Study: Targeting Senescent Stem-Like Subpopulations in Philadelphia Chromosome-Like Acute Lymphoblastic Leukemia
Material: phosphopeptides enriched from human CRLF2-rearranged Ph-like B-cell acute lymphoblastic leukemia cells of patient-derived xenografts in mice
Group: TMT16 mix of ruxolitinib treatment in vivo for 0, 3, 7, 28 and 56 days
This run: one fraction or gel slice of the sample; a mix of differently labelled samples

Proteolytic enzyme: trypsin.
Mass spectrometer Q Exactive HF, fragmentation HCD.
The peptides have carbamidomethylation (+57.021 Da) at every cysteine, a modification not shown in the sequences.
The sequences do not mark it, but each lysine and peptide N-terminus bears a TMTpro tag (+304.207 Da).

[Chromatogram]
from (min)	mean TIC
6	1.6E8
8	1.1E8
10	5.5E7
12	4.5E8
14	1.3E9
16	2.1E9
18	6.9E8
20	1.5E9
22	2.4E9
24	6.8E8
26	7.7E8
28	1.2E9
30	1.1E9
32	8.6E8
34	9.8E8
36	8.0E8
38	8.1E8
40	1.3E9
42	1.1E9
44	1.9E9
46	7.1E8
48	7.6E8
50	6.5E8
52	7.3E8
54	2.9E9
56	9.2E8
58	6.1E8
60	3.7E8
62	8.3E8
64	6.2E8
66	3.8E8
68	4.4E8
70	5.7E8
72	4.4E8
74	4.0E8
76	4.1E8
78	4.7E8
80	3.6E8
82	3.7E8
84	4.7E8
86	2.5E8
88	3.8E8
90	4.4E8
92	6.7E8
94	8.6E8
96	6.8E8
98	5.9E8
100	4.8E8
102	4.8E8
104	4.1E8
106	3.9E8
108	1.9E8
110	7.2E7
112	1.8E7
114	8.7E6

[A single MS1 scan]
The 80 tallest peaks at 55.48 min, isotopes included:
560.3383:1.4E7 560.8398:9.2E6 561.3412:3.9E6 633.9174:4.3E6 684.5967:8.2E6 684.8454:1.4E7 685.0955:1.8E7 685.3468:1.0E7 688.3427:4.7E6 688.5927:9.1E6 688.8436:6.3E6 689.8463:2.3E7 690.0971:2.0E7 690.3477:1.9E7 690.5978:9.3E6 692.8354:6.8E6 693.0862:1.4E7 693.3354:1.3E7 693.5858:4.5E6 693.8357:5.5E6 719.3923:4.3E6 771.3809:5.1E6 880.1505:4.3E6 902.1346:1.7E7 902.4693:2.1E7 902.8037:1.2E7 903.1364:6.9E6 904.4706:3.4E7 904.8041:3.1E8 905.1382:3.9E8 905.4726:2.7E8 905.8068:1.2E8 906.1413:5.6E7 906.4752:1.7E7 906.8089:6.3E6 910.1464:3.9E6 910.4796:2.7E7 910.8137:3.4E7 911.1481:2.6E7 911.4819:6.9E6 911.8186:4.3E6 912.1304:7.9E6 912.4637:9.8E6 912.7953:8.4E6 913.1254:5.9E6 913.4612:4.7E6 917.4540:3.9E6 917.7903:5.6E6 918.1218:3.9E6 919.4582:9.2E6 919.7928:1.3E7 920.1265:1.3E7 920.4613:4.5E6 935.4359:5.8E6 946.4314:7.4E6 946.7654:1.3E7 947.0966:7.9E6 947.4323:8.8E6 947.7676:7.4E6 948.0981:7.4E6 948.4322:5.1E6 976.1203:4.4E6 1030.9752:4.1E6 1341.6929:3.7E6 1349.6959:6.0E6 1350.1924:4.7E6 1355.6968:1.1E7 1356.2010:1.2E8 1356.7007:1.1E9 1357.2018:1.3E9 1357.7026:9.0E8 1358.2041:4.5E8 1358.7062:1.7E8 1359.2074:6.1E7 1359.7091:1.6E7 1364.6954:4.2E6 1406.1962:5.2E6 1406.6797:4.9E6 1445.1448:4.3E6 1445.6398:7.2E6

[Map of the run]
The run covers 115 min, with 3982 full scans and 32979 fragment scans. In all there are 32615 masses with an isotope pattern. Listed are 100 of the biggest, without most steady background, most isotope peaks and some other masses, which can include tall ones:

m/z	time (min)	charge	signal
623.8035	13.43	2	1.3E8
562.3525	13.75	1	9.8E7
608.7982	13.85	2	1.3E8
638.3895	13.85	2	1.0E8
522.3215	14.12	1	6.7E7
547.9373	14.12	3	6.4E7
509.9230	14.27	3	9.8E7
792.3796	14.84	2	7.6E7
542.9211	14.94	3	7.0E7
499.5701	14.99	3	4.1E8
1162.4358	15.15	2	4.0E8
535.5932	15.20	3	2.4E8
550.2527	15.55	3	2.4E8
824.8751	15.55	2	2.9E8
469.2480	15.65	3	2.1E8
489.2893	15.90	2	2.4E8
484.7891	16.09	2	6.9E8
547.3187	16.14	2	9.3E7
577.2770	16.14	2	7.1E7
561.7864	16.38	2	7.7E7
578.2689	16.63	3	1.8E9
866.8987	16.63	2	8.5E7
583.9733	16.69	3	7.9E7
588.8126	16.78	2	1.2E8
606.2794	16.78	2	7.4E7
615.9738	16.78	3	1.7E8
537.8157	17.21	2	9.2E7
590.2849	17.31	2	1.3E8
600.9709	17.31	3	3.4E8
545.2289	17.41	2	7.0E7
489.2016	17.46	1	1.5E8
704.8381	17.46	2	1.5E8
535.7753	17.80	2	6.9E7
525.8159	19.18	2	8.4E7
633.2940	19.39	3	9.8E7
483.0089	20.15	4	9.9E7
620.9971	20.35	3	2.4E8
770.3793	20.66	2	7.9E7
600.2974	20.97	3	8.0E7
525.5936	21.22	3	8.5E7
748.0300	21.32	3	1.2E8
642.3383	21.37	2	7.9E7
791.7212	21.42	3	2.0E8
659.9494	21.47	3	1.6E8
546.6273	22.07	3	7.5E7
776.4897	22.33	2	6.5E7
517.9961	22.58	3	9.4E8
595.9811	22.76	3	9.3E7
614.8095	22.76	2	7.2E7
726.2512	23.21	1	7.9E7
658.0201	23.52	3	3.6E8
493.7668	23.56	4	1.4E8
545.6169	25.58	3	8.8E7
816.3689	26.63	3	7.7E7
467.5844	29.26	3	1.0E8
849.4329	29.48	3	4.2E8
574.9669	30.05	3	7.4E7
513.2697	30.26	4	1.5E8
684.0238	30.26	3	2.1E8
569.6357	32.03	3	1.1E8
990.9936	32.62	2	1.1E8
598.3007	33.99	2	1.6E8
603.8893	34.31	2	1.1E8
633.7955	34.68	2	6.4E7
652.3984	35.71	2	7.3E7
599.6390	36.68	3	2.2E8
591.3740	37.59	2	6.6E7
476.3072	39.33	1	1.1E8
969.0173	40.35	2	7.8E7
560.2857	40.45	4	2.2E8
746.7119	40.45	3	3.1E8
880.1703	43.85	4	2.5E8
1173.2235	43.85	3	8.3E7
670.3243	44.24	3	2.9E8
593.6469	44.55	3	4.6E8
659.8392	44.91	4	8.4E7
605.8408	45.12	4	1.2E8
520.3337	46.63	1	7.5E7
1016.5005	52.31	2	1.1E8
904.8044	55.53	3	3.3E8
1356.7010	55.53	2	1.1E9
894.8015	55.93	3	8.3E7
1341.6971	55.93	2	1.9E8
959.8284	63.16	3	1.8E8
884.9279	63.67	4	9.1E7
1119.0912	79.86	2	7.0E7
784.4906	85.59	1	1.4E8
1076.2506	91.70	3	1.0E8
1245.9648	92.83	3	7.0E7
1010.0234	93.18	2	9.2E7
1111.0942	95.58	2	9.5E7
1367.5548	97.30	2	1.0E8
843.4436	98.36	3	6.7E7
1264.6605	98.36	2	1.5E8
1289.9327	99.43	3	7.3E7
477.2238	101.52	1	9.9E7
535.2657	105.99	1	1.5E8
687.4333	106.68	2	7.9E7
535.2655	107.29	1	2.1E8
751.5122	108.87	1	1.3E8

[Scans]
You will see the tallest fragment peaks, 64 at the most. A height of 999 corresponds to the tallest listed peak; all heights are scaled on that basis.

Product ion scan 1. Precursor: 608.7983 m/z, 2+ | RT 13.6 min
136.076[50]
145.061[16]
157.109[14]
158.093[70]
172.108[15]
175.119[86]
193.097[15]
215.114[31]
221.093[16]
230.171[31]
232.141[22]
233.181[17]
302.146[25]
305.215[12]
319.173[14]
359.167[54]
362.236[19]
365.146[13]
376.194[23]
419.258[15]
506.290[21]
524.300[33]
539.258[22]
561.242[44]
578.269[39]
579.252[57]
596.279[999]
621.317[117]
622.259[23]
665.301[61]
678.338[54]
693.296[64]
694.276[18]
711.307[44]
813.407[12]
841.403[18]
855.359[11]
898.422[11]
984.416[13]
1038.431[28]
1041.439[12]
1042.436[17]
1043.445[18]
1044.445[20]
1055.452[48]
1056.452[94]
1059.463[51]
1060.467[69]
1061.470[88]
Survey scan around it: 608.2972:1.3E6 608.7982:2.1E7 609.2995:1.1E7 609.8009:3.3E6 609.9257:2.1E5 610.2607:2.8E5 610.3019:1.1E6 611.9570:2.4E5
Proposed sequence: GGSDGYGSGR 99%
Assignments:
mz,ion
136.076,Imm-Y
145.061,GS internal
157.109,y1-H2O
158.093,y1-NH3
175.119,y1
193.097,GY-CO internal
215.114,y2-NH3
221.093,GY internal
232.141,y2
302.146,y3-NH3
305.215,whole tag
319.173,y3
359.167,y4-NH3
362.236,b1
365.146,GYGS internal
376.194,y4
419.258,b2
506.290,b3
539.258,y5
578.269,y6-H2O
579.252,y6-NH3
596.279,y6
621.317,b4
678.338,b5
693.296,y7-H2O
694.276,y7-NH3
711.307,y7
813.407,a6
841.403,b6
855.359,y9
898.422,b7

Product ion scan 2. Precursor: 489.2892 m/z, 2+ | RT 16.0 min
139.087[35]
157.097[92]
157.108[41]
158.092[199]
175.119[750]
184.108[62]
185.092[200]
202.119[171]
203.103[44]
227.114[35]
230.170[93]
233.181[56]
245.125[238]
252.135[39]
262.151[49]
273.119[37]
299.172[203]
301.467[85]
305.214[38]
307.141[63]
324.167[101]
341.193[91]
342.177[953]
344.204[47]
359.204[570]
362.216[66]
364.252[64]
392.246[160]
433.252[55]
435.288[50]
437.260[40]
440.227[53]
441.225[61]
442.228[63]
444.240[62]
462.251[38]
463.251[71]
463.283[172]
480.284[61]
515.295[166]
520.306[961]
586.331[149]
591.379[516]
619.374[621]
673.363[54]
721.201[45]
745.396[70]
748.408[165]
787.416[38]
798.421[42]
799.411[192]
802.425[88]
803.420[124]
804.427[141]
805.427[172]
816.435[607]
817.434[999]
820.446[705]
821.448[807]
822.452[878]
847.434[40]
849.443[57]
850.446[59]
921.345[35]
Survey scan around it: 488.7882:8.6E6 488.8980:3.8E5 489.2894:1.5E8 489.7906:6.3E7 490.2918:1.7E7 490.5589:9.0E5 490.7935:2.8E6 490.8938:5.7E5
Proposed sequence: SAGVPSR 99%
Assignments:
mz,ion
157.097,GV internal
157.108,y1-H2O
158.092,y1-NH3
175.119,y1
185.092,PS internal
245.125,y2-NH3
262.151,y2
305.214,whole tag
341.193,y3-H2O
342.177,y3-NH3
359.204,y3
364.252,a1
392.246,b1
435.288,a2
463.283,b2
480.284,p-H2O++
515.295,y5
520.306,b3
586.331,y6
591.379,a4
619.374,b4

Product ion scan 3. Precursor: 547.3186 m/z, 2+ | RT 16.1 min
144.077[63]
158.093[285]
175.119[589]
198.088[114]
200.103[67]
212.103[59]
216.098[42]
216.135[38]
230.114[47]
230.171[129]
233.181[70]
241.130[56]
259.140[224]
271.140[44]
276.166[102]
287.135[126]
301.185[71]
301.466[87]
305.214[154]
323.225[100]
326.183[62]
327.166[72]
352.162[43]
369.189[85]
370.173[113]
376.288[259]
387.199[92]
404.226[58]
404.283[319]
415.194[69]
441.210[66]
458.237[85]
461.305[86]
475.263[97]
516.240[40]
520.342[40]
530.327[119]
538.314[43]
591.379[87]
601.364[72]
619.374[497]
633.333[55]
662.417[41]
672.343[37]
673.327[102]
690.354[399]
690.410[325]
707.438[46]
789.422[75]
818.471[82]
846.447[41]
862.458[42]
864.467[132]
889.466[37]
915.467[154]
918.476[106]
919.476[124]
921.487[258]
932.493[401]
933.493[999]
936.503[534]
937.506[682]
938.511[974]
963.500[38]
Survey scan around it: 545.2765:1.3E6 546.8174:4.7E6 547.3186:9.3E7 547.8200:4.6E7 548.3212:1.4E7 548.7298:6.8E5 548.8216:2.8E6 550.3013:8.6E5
Proposed sequence: VGSAAQTR 99%
Assignments:
mz,ion
158.093,y1-NH3
175.119,y1
198.088,GSA-H2O internal
212.103,SAA-H2O internal
216.098,GSA internal
230.114,SAA internal
259.140,y2-NH3
271.140,AAQ internal
276.166,y2
287.135,GSAA internal
305.214,whole tag
376.288,a1
387.199,y3-NH3
404.226,y3
404.283,b1
458.237,y4-NH3
461.305,b2
475.263,y4
520.342,a3
530.327,b3-H2O
538.314,p-H2O++
591.379,a4
601.364,b4-H2O
619.374,b4
633.333,y6
662.417,a5
672.343,y7-H2O
673.327,y7-NH3
690.354,y7
690.410,b5
818.471,b6

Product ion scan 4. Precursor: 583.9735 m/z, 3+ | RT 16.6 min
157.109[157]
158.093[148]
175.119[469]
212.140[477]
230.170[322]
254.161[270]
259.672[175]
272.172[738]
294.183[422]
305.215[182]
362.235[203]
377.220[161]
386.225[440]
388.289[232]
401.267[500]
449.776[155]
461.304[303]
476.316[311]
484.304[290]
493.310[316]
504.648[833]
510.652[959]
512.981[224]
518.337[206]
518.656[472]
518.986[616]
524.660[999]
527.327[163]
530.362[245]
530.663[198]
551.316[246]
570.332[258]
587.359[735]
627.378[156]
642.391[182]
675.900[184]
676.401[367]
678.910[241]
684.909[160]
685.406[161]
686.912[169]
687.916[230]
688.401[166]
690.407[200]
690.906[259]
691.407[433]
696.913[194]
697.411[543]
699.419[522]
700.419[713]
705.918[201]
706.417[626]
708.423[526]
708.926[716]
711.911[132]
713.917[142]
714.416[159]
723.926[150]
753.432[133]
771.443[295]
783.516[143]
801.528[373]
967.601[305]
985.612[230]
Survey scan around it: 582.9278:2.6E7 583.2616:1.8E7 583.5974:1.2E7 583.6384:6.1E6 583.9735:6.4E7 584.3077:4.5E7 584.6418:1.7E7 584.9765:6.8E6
Proposed sequence: GRS(ph)PS(ph)PKPR 99%
Assignments:
mz,ion
157.109,y1-H2O
158.093,y1-NH3
175.119,y1
254.161,y2-H2O
259.672,b2++
272.172,y2
294.183,b3-H3PO4++
305.215,whole tag
362.235,b1
401.267,y4++
484.304,y6-H3PO4++
518.337,b2
551.316,p-H3PO4+++
587.359,b3-H3PO4
783.516,y4-H2O
801.528,y4
967.601,y6-H3PO4

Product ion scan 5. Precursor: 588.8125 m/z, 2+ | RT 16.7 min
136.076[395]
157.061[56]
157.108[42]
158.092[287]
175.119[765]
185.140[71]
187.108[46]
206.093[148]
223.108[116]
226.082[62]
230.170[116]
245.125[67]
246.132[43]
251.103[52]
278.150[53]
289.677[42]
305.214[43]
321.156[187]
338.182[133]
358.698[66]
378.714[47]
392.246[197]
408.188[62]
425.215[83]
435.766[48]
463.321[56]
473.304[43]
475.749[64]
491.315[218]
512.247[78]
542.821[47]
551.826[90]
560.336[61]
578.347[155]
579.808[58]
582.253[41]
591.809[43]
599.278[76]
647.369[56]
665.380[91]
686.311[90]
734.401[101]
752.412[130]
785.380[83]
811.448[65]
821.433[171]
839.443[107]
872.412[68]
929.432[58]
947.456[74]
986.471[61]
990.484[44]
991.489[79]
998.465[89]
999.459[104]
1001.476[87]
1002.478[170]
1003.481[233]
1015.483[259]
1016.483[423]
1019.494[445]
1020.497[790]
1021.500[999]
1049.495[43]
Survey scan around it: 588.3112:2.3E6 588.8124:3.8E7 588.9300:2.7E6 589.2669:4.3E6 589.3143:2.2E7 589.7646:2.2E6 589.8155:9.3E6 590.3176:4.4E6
Proposed sequence: SVSSSSYR 99%
Assignments:
mz,ion
136.076,Imm-Y
157.108,y1-H2O
158.092,y1-NH3
175.119,y1
187.108,VS internal
223.108,SY-CO internal
251.103,SY internal
305.214,whole tag
321.156,y2-NH3
338.182,y2
392.246,b1
408.188,y3-NH3
425.215,y3
463.321,a2
473.304,b2-H2O
491.315,b2
512.247,y4
560.336,b3-H2O
578.347,b3
579.808,p-H2O++
582.253,y5-NH3
599.278,y5
647.369,b4-H2O
665.380,b4
686.311,y6
734.401,b5-H2O
752.412,b5
785.380,y7
811.448,a6
821.433,b6-H2O
839.443,b6

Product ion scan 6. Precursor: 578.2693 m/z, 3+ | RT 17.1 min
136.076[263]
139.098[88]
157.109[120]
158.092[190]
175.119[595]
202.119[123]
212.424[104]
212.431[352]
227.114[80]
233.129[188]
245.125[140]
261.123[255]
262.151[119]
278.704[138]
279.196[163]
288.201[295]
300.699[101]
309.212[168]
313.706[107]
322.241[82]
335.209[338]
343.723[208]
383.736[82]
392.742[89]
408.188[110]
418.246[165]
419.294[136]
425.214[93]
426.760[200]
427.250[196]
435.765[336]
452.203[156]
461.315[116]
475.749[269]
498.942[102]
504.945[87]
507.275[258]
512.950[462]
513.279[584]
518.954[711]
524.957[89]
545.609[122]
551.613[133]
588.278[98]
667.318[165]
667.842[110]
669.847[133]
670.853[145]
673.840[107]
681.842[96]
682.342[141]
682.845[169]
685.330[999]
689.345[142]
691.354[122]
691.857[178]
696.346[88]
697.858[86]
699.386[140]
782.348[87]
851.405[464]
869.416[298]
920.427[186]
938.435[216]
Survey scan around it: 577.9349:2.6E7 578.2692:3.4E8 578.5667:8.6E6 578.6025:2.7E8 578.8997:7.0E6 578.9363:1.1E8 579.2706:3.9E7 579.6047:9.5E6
Proposed sequence: RRS(ph)PS(ph)PYYSR 99%
Assignments:
mz,ion
136.076,Imm-Y
157.109,y1-H2O
158.092,y1-NH3
175.119,y1
245.125,y2-NH3
262.151,y2
300.699,b2-NH3++
309.212,b2++
343.723,b3-H3PO4++
408.188,y3-NH3
425.214,y3
461.315,b1
475.749,b5-H3PO4++
545.609,p-H3PO4+++
588.278,y4
667.318,y5-H2O
685.330,y5
851.405,y7-H3PO4

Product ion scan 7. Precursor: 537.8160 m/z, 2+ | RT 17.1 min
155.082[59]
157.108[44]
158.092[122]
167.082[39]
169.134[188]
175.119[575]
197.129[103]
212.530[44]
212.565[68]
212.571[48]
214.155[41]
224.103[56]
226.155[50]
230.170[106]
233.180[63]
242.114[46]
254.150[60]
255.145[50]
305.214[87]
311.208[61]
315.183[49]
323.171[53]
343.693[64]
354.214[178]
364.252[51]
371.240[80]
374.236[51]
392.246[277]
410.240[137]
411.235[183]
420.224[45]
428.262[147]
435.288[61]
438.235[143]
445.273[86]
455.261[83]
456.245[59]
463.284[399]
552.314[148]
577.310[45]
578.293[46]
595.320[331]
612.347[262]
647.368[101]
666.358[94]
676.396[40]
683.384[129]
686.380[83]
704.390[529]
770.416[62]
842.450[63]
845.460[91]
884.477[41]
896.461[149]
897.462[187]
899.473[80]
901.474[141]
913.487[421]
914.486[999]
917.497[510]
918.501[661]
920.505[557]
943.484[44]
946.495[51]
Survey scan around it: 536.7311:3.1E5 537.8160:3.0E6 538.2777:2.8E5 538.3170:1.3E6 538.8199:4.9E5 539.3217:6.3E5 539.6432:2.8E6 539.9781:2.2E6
Proposed sequence: SAPSGPVR 99%
Assignments:
mz,ion
157.108,y1-H2O
158.092,y1-NH3
175.119,y1
224.103,PSG-H2O internal
242.114,PSG internal
254.150,GPV internal
305.214,whole tag
354.214,y3-NH3
364.252,a1
371.240,y3
392.246,b1
411.235,y4-NH3
428.262,y4
435.288,a2
438.235,PSGPV internal
445.273,b2-H2O
463.284,b2
595.320,y6-NH3
612.347,y6
647.368,b4
666.358,y7-NH3
676.396,a5
683.384,y7
686.380,b5-H2O
704.390,b5

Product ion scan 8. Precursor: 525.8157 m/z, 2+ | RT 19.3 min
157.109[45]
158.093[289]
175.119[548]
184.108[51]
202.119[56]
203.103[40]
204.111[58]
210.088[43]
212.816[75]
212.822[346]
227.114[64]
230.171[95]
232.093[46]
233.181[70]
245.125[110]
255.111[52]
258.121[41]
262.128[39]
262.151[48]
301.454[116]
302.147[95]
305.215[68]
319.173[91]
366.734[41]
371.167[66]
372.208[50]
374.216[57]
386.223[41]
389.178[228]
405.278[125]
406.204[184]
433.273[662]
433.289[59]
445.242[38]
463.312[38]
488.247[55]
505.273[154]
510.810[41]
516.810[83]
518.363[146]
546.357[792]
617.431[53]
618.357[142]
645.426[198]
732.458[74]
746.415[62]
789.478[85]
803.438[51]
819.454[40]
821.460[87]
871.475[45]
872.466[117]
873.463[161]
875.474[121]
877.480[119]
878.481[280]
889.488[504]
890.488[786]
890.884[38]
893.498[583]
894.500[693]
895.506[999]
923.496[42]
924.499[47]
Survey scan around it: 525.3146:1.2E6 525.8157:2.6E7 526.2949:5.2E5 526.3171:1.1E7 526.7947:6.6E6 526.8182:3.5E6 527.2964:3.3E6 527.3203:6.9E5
Proposed sequence: QIVSGSR 99%
Assignments:
mz,ion
157.109,y1-H2O
158.093,y1-NH3
175.119,y1
232.093,SGS internal
245.125,y2-NH3
262.151,y2
302.147,y3-NH3
305.215,whole tag
319.173,y3
389.178,y4-NH3
405.278,a1
406.204,y4
433.273,b1
488.247,y5-NH3
505.273,y5
516.810,p-H2O++
518.363,a2
546.357,b2
617.431,a3
618.357,y6
645.426,b3
732.458,b4
789.478,b5

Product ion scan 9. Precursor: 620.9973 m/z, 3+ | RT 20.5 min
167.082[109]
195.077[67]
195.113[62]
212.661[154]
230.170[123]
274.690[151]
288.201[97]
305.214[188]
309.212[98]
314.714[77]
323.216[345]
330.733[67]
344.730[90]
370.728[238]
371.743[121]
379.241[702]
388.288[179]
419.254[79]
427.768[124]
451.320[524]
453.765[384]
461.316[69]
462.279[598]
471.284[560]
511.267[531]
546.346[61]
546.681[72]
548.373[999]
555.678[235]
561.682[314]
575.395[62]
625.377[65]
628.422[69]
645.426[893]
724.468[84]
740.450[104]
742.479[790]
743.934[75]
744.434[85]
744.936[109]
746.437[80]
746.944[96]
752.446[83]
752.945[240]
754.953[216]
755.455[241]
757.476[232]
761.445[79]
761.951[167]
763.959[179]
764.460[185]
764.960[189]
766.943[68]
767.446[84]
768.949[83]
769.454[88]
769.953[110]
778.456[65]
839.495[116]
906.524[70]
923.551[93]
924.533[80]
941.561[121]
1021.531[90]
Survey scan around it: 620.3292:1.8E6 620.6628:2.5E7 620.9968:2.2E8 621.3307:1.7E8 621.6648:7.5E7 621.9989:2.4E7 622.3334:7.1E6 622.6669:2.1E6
Proposed sequence: RRAS(ph)PS(ph)PPPK 99%
Assignments:
mz,ion
195.113,PP internal
274.690,y2++
305.214,whole tag
309.212,b2++
323.216,y3++
344.730,b3++
371.743,y4++
379.241,b4-H3PO4++
427.768,b5-H3PO4++
451.320,y1
461.316,b1
511.267,b6-H3PO4++
548.373,y2
645.426,y3
724.468,y4-H2O
742.479,y4
757.476,b4-H3PO4
1021.531,b6-H3PO4

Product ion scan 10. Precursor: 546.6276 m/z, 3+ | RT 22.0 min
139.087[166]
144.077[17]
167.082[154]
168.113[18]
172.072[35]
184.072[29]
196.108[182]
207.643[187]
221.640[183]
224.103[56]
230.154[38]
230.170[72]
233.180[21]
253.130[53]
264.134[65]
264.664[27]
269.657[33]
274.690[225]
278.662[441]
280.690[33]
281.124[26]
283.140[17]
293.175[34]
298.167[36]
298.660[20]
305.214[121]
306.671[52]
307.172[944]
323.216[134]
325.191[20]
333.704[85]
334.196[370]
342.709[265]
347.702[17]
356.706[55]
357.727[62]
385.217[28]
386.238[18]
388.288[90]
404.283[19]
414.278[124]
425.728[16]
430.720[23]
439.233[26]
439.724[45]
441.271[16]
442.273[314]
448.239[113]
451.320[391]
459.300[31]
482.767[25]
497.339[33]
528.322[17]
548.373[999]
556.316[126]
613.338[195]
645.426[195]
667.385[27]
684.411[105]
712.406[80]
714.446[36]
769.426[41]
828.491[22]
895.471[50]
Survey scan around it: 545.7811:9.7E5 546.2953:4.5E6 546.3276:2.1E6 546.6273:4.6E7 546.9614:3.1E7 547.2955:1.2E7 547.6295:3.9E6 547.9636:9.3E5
Proposed sequence: HNGVGGS(ph)PPK 99%
Assignments:
mz,ion
144.077,NG-CO internal
172.072,NG internal
221.640,b1++
269.657,b2-H2O++
274.690,y2++
278.662,b2++
298.167,b3-H2O++
298.660,b3-NH3++
305.214,whole tag
307.172,b3++
323.216,y3++
347.702,b4-H2O++
356.706,b4++
357.727,y4-H3PO4++
385.217,b5++
386.238,y5-H3PO4++
414.278,a1
442.273,b1
448.239,b7-H3PO4++
451.320,y1
528.322,a2
548.373,y2
556.316,b2
613.338,b3
645.426,y3
684.411,a4
712.406,b4
714.446,y4-H3PO4
769.426,b5
828.491,y6-H3PO4
895.471,b7-H3PO4

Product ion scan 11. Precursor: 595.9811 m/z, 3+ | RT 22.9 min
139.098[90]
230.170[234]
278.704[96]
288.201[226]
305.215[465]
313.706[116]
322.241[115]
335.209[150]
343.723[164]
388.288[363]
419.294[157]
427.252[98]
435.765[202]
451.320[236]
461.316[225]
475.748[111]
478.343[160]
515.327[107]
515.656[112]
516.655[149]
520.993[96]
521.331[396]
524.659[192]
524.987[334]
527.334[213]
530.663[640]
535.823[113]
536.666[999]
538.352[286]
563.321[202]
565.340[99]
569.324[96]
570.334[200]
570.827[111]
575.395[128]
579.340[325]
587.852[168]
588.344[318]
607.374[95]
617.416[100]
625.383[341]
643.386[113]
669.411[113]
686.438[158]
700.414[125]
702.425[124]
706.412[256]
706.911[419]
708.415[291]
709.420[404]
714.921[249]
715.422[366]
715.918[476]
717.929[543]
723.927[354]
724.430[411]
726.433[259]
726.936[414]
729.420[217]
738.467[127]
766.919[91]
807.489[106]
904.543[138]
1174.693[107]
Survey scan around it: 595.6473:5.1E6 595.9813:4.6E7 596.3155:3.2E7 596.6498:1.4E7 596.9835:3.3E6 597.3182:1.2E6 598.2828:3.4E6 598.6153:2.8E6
Proposed sequence: RRS(ph)PS(ph)LSSK 98%
Assignments:
mz,ion
305.215,whole tag
343.723,b3-H3PO4++
451.320,y1
461.316,b1
475.748,b5-H3PO4++
538.352,y2
563.321,p-H3PO4+++
607.374,y3-H2O
617.416,b2
625.383,y3
686.438,b3-H3PO4
738.467,y4
807.489,y5-H3PO4
904.543,y6-H3PO4

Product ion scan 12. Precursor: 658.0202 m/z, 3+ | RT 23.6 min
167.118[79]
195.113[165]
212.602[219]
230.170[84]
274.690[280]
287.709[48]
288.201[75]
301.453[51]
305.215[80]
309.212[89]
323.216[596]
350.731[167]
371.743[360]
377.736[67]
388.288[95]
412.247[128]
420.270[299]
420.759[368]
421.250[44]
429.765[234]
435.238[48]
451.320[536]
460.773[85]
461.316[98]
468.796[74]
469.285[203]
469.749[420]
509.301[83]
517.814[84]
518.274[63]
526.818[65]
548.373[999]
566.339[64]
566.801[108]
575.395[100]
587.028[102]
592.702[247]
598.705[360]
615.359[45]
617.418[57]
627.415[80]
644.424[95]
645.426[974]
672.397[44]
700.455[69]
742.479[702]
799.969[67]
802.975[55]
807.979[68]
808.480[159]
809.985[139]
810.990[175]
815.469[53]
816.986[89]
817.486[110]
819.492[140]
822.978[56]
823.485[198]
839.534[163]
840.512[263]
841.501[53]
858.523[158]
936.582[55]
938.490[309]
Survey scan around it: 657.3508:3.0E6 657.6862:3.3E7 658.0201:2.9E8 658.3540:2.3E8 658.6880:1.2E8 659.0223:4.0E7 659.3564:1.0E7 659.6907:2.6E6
Proposed sequence: RRT(ph)AS(ph)PPPPPK 99%
Assignments:
mz,ion
167.118,PP-CO internal
195.113,PP internal
274.690,y2++
305.215,whole tag
309.212,b2++
323.216,y3++
350.731,b3-H3PO4++
371.743,y4++
420.270,y5++
435.238,b4++
451.320,y1
461.316,b1
468.796,y6++
469.749,b5-H3PO4++
518.274,b6-H3PO4++
548.373,y2
566.801,b7-H3PO4++
617.418,b2
627.415,y3-H2O
645.426,y3
700.455,b3-H3PO4
742.479,y4
839.534,y5
936.582,y6
938.490,b5-H3PO4

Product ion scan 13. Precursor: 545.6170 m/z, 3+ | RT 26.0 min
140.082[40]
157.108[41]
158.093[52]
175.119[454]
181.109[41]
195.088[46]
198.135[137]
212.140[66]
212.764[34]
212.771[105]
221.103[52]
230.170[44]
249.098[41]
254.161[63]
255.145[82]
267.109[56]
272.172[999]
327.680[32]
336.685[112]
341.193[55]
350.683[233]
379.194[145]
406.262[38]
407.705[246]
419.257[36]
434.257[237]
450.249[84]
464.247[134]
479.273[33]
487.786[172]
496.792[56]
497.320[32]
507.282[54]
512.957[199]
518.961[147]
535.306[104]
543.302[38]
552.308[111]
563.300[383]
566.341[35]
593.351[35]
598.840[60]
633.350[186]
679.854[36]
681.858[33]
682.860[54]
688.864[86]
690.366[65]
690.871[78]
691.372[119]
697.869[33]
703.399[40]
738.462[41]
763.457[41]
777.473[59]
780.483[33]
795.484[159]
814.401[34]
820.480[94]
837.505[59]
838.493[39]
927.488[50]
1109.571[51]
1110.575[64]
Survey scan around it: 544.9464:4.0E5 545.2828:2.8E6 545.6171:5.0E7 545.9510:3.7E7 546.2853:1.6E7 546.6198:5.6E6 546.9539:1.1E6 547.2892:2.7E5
Proposed sequence: EEHGGLIRS(ph)PR 99%
Assignments:
mz,ion
157.108,y1-H2O
158.093,y1-NH3
175.119,y1
195.088,HG internal
249.098,EH-H2O internal
254.161,y2-H2O
255.145,y2-NH3
267.109,EH internal
272.172,y2
341.193,y3-H3PO4
350.683,b3++
379.194,b4++
406.262,a1
407.705,b5++
419.257,y8-H3PO4++
434.257,b1
464.247,b6++
487.786,y9-H3PO4++
512.957,p-H3PO4+++
535.306,a2
552.308,y10-H3PO4++
563.300,b2
598.840,b8++
633.350,b9-H3PO4++
780.483,y7-H3PO4
814.401,b5
837.505,y8-H3PO4
927.488,b6

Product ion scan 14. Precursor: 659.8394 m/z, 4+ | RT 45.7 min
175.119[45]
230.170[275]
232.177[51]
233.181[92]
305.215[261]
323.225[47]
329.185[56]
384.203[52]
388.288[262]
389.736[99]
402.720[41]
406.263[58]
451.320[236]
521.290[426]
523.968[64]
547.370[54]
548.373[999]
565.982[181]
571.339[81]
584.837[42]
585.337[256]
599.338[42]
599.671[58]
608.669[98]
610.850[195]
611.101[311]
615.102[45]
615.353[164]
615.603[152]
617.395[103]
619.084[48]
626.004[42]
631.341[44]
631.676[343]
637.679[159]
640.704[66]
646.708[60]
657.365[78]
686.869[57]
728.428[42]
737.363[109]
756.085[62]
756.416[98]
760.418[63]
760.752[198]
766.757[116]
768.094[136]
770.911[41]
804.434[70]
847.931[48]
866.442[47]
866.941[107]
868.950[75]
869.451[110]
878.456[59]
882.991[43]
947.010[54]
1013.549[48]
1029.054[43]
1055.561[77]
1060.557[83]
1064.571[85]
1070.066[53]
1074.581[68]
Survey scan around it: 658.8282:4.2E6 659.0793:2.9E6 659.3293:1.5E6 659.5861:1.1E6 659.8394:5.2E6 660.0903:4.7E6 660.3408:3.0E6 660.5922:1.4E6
Proposed sequence: TDSEKPFRGS(ph)QS(ph)PK 99%
Assignments:
mz,ion
305.215,whole tag
406.263,b1
451.320,y1
521.290,b2
523.968,b8+++
548.373,y2
585.337,b5++
617.395,y3-H3PO4
737.363,b4

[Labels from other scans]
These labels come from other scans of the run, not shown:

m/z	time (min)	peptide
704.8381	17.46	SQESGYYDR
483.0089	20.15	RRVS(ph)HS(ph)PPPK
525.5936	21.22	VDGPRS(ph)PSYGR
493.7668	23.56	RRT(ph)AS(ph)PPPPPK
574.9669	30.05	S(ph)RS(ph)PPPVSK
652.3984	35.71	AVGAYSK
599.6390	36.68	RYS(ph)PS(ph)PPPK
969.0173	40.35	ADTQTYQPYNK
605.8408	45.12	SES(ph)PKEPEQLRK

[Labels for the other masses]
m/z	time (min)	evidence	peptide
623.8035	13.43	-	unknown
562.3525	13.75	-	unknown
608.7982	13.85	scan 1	GGSDGYGSGR
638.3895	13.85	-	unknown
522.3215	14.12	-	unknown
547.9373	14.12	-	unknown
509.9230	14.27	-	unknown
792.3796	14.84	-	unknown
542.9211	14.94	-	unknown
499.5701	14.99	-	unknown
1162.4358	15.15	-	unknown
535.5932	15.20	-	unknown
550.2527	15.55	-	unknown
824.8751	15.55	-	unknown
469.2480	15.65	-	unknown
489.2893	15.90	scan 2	SAGVPSR
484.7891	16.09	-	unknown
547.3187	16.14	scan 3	VGSAAQTR
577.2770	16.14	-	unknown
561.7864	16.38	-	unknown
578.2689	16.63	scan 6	RRS(ph)PS(ph)PYYSR
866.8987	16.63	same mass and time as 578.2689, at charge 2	RRS(ph)PS(ph)PYYSR
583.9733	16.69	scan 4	GRS(ph)PS(ph)PKPR
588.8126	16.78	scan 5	SVSSSSYR
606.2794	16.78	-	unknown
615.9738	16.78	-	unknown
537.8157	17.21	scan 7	SAPSGPVR
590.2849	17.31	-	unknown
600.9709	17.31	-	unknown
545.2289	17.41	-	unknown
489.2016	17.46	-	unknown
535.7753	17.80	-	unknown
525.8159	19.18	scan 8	QIVSGSR
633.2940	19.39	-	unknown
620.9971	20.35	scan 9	RRAS(ph)PS(ph)PPPK
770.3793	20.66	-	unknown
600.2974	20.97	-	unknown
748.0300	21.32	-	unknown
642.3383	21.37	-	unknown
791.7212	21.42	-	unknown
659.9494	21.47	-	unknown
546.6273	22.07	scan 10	HNGVGGS(ph)PPK
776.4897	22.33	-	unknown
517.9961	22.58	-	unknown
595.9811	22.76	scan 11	RRS(ph)PS(ph)LSSK
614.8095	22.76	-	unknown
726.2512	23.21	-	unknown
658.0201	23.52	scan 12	RRT(ph)AS(ph)PPPPPK
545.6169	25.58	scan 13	EEHGGLIRS(ph)PR
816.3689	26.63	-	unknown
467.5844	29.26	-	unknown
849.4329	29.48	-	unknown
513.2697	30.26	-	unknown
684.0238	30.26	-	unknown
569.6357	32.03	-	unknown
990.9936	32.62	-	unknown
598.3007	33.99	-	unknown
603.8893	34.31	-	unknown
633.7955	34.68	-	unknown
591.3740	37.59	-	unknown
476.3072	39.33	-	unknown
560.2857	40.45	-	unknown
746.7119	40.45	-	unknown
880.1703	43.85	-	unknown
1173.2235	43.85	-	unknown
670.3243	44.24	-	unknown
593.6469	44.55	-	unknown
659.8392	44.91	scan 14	TDSEKPFRGS(ph)QS(ph)PK
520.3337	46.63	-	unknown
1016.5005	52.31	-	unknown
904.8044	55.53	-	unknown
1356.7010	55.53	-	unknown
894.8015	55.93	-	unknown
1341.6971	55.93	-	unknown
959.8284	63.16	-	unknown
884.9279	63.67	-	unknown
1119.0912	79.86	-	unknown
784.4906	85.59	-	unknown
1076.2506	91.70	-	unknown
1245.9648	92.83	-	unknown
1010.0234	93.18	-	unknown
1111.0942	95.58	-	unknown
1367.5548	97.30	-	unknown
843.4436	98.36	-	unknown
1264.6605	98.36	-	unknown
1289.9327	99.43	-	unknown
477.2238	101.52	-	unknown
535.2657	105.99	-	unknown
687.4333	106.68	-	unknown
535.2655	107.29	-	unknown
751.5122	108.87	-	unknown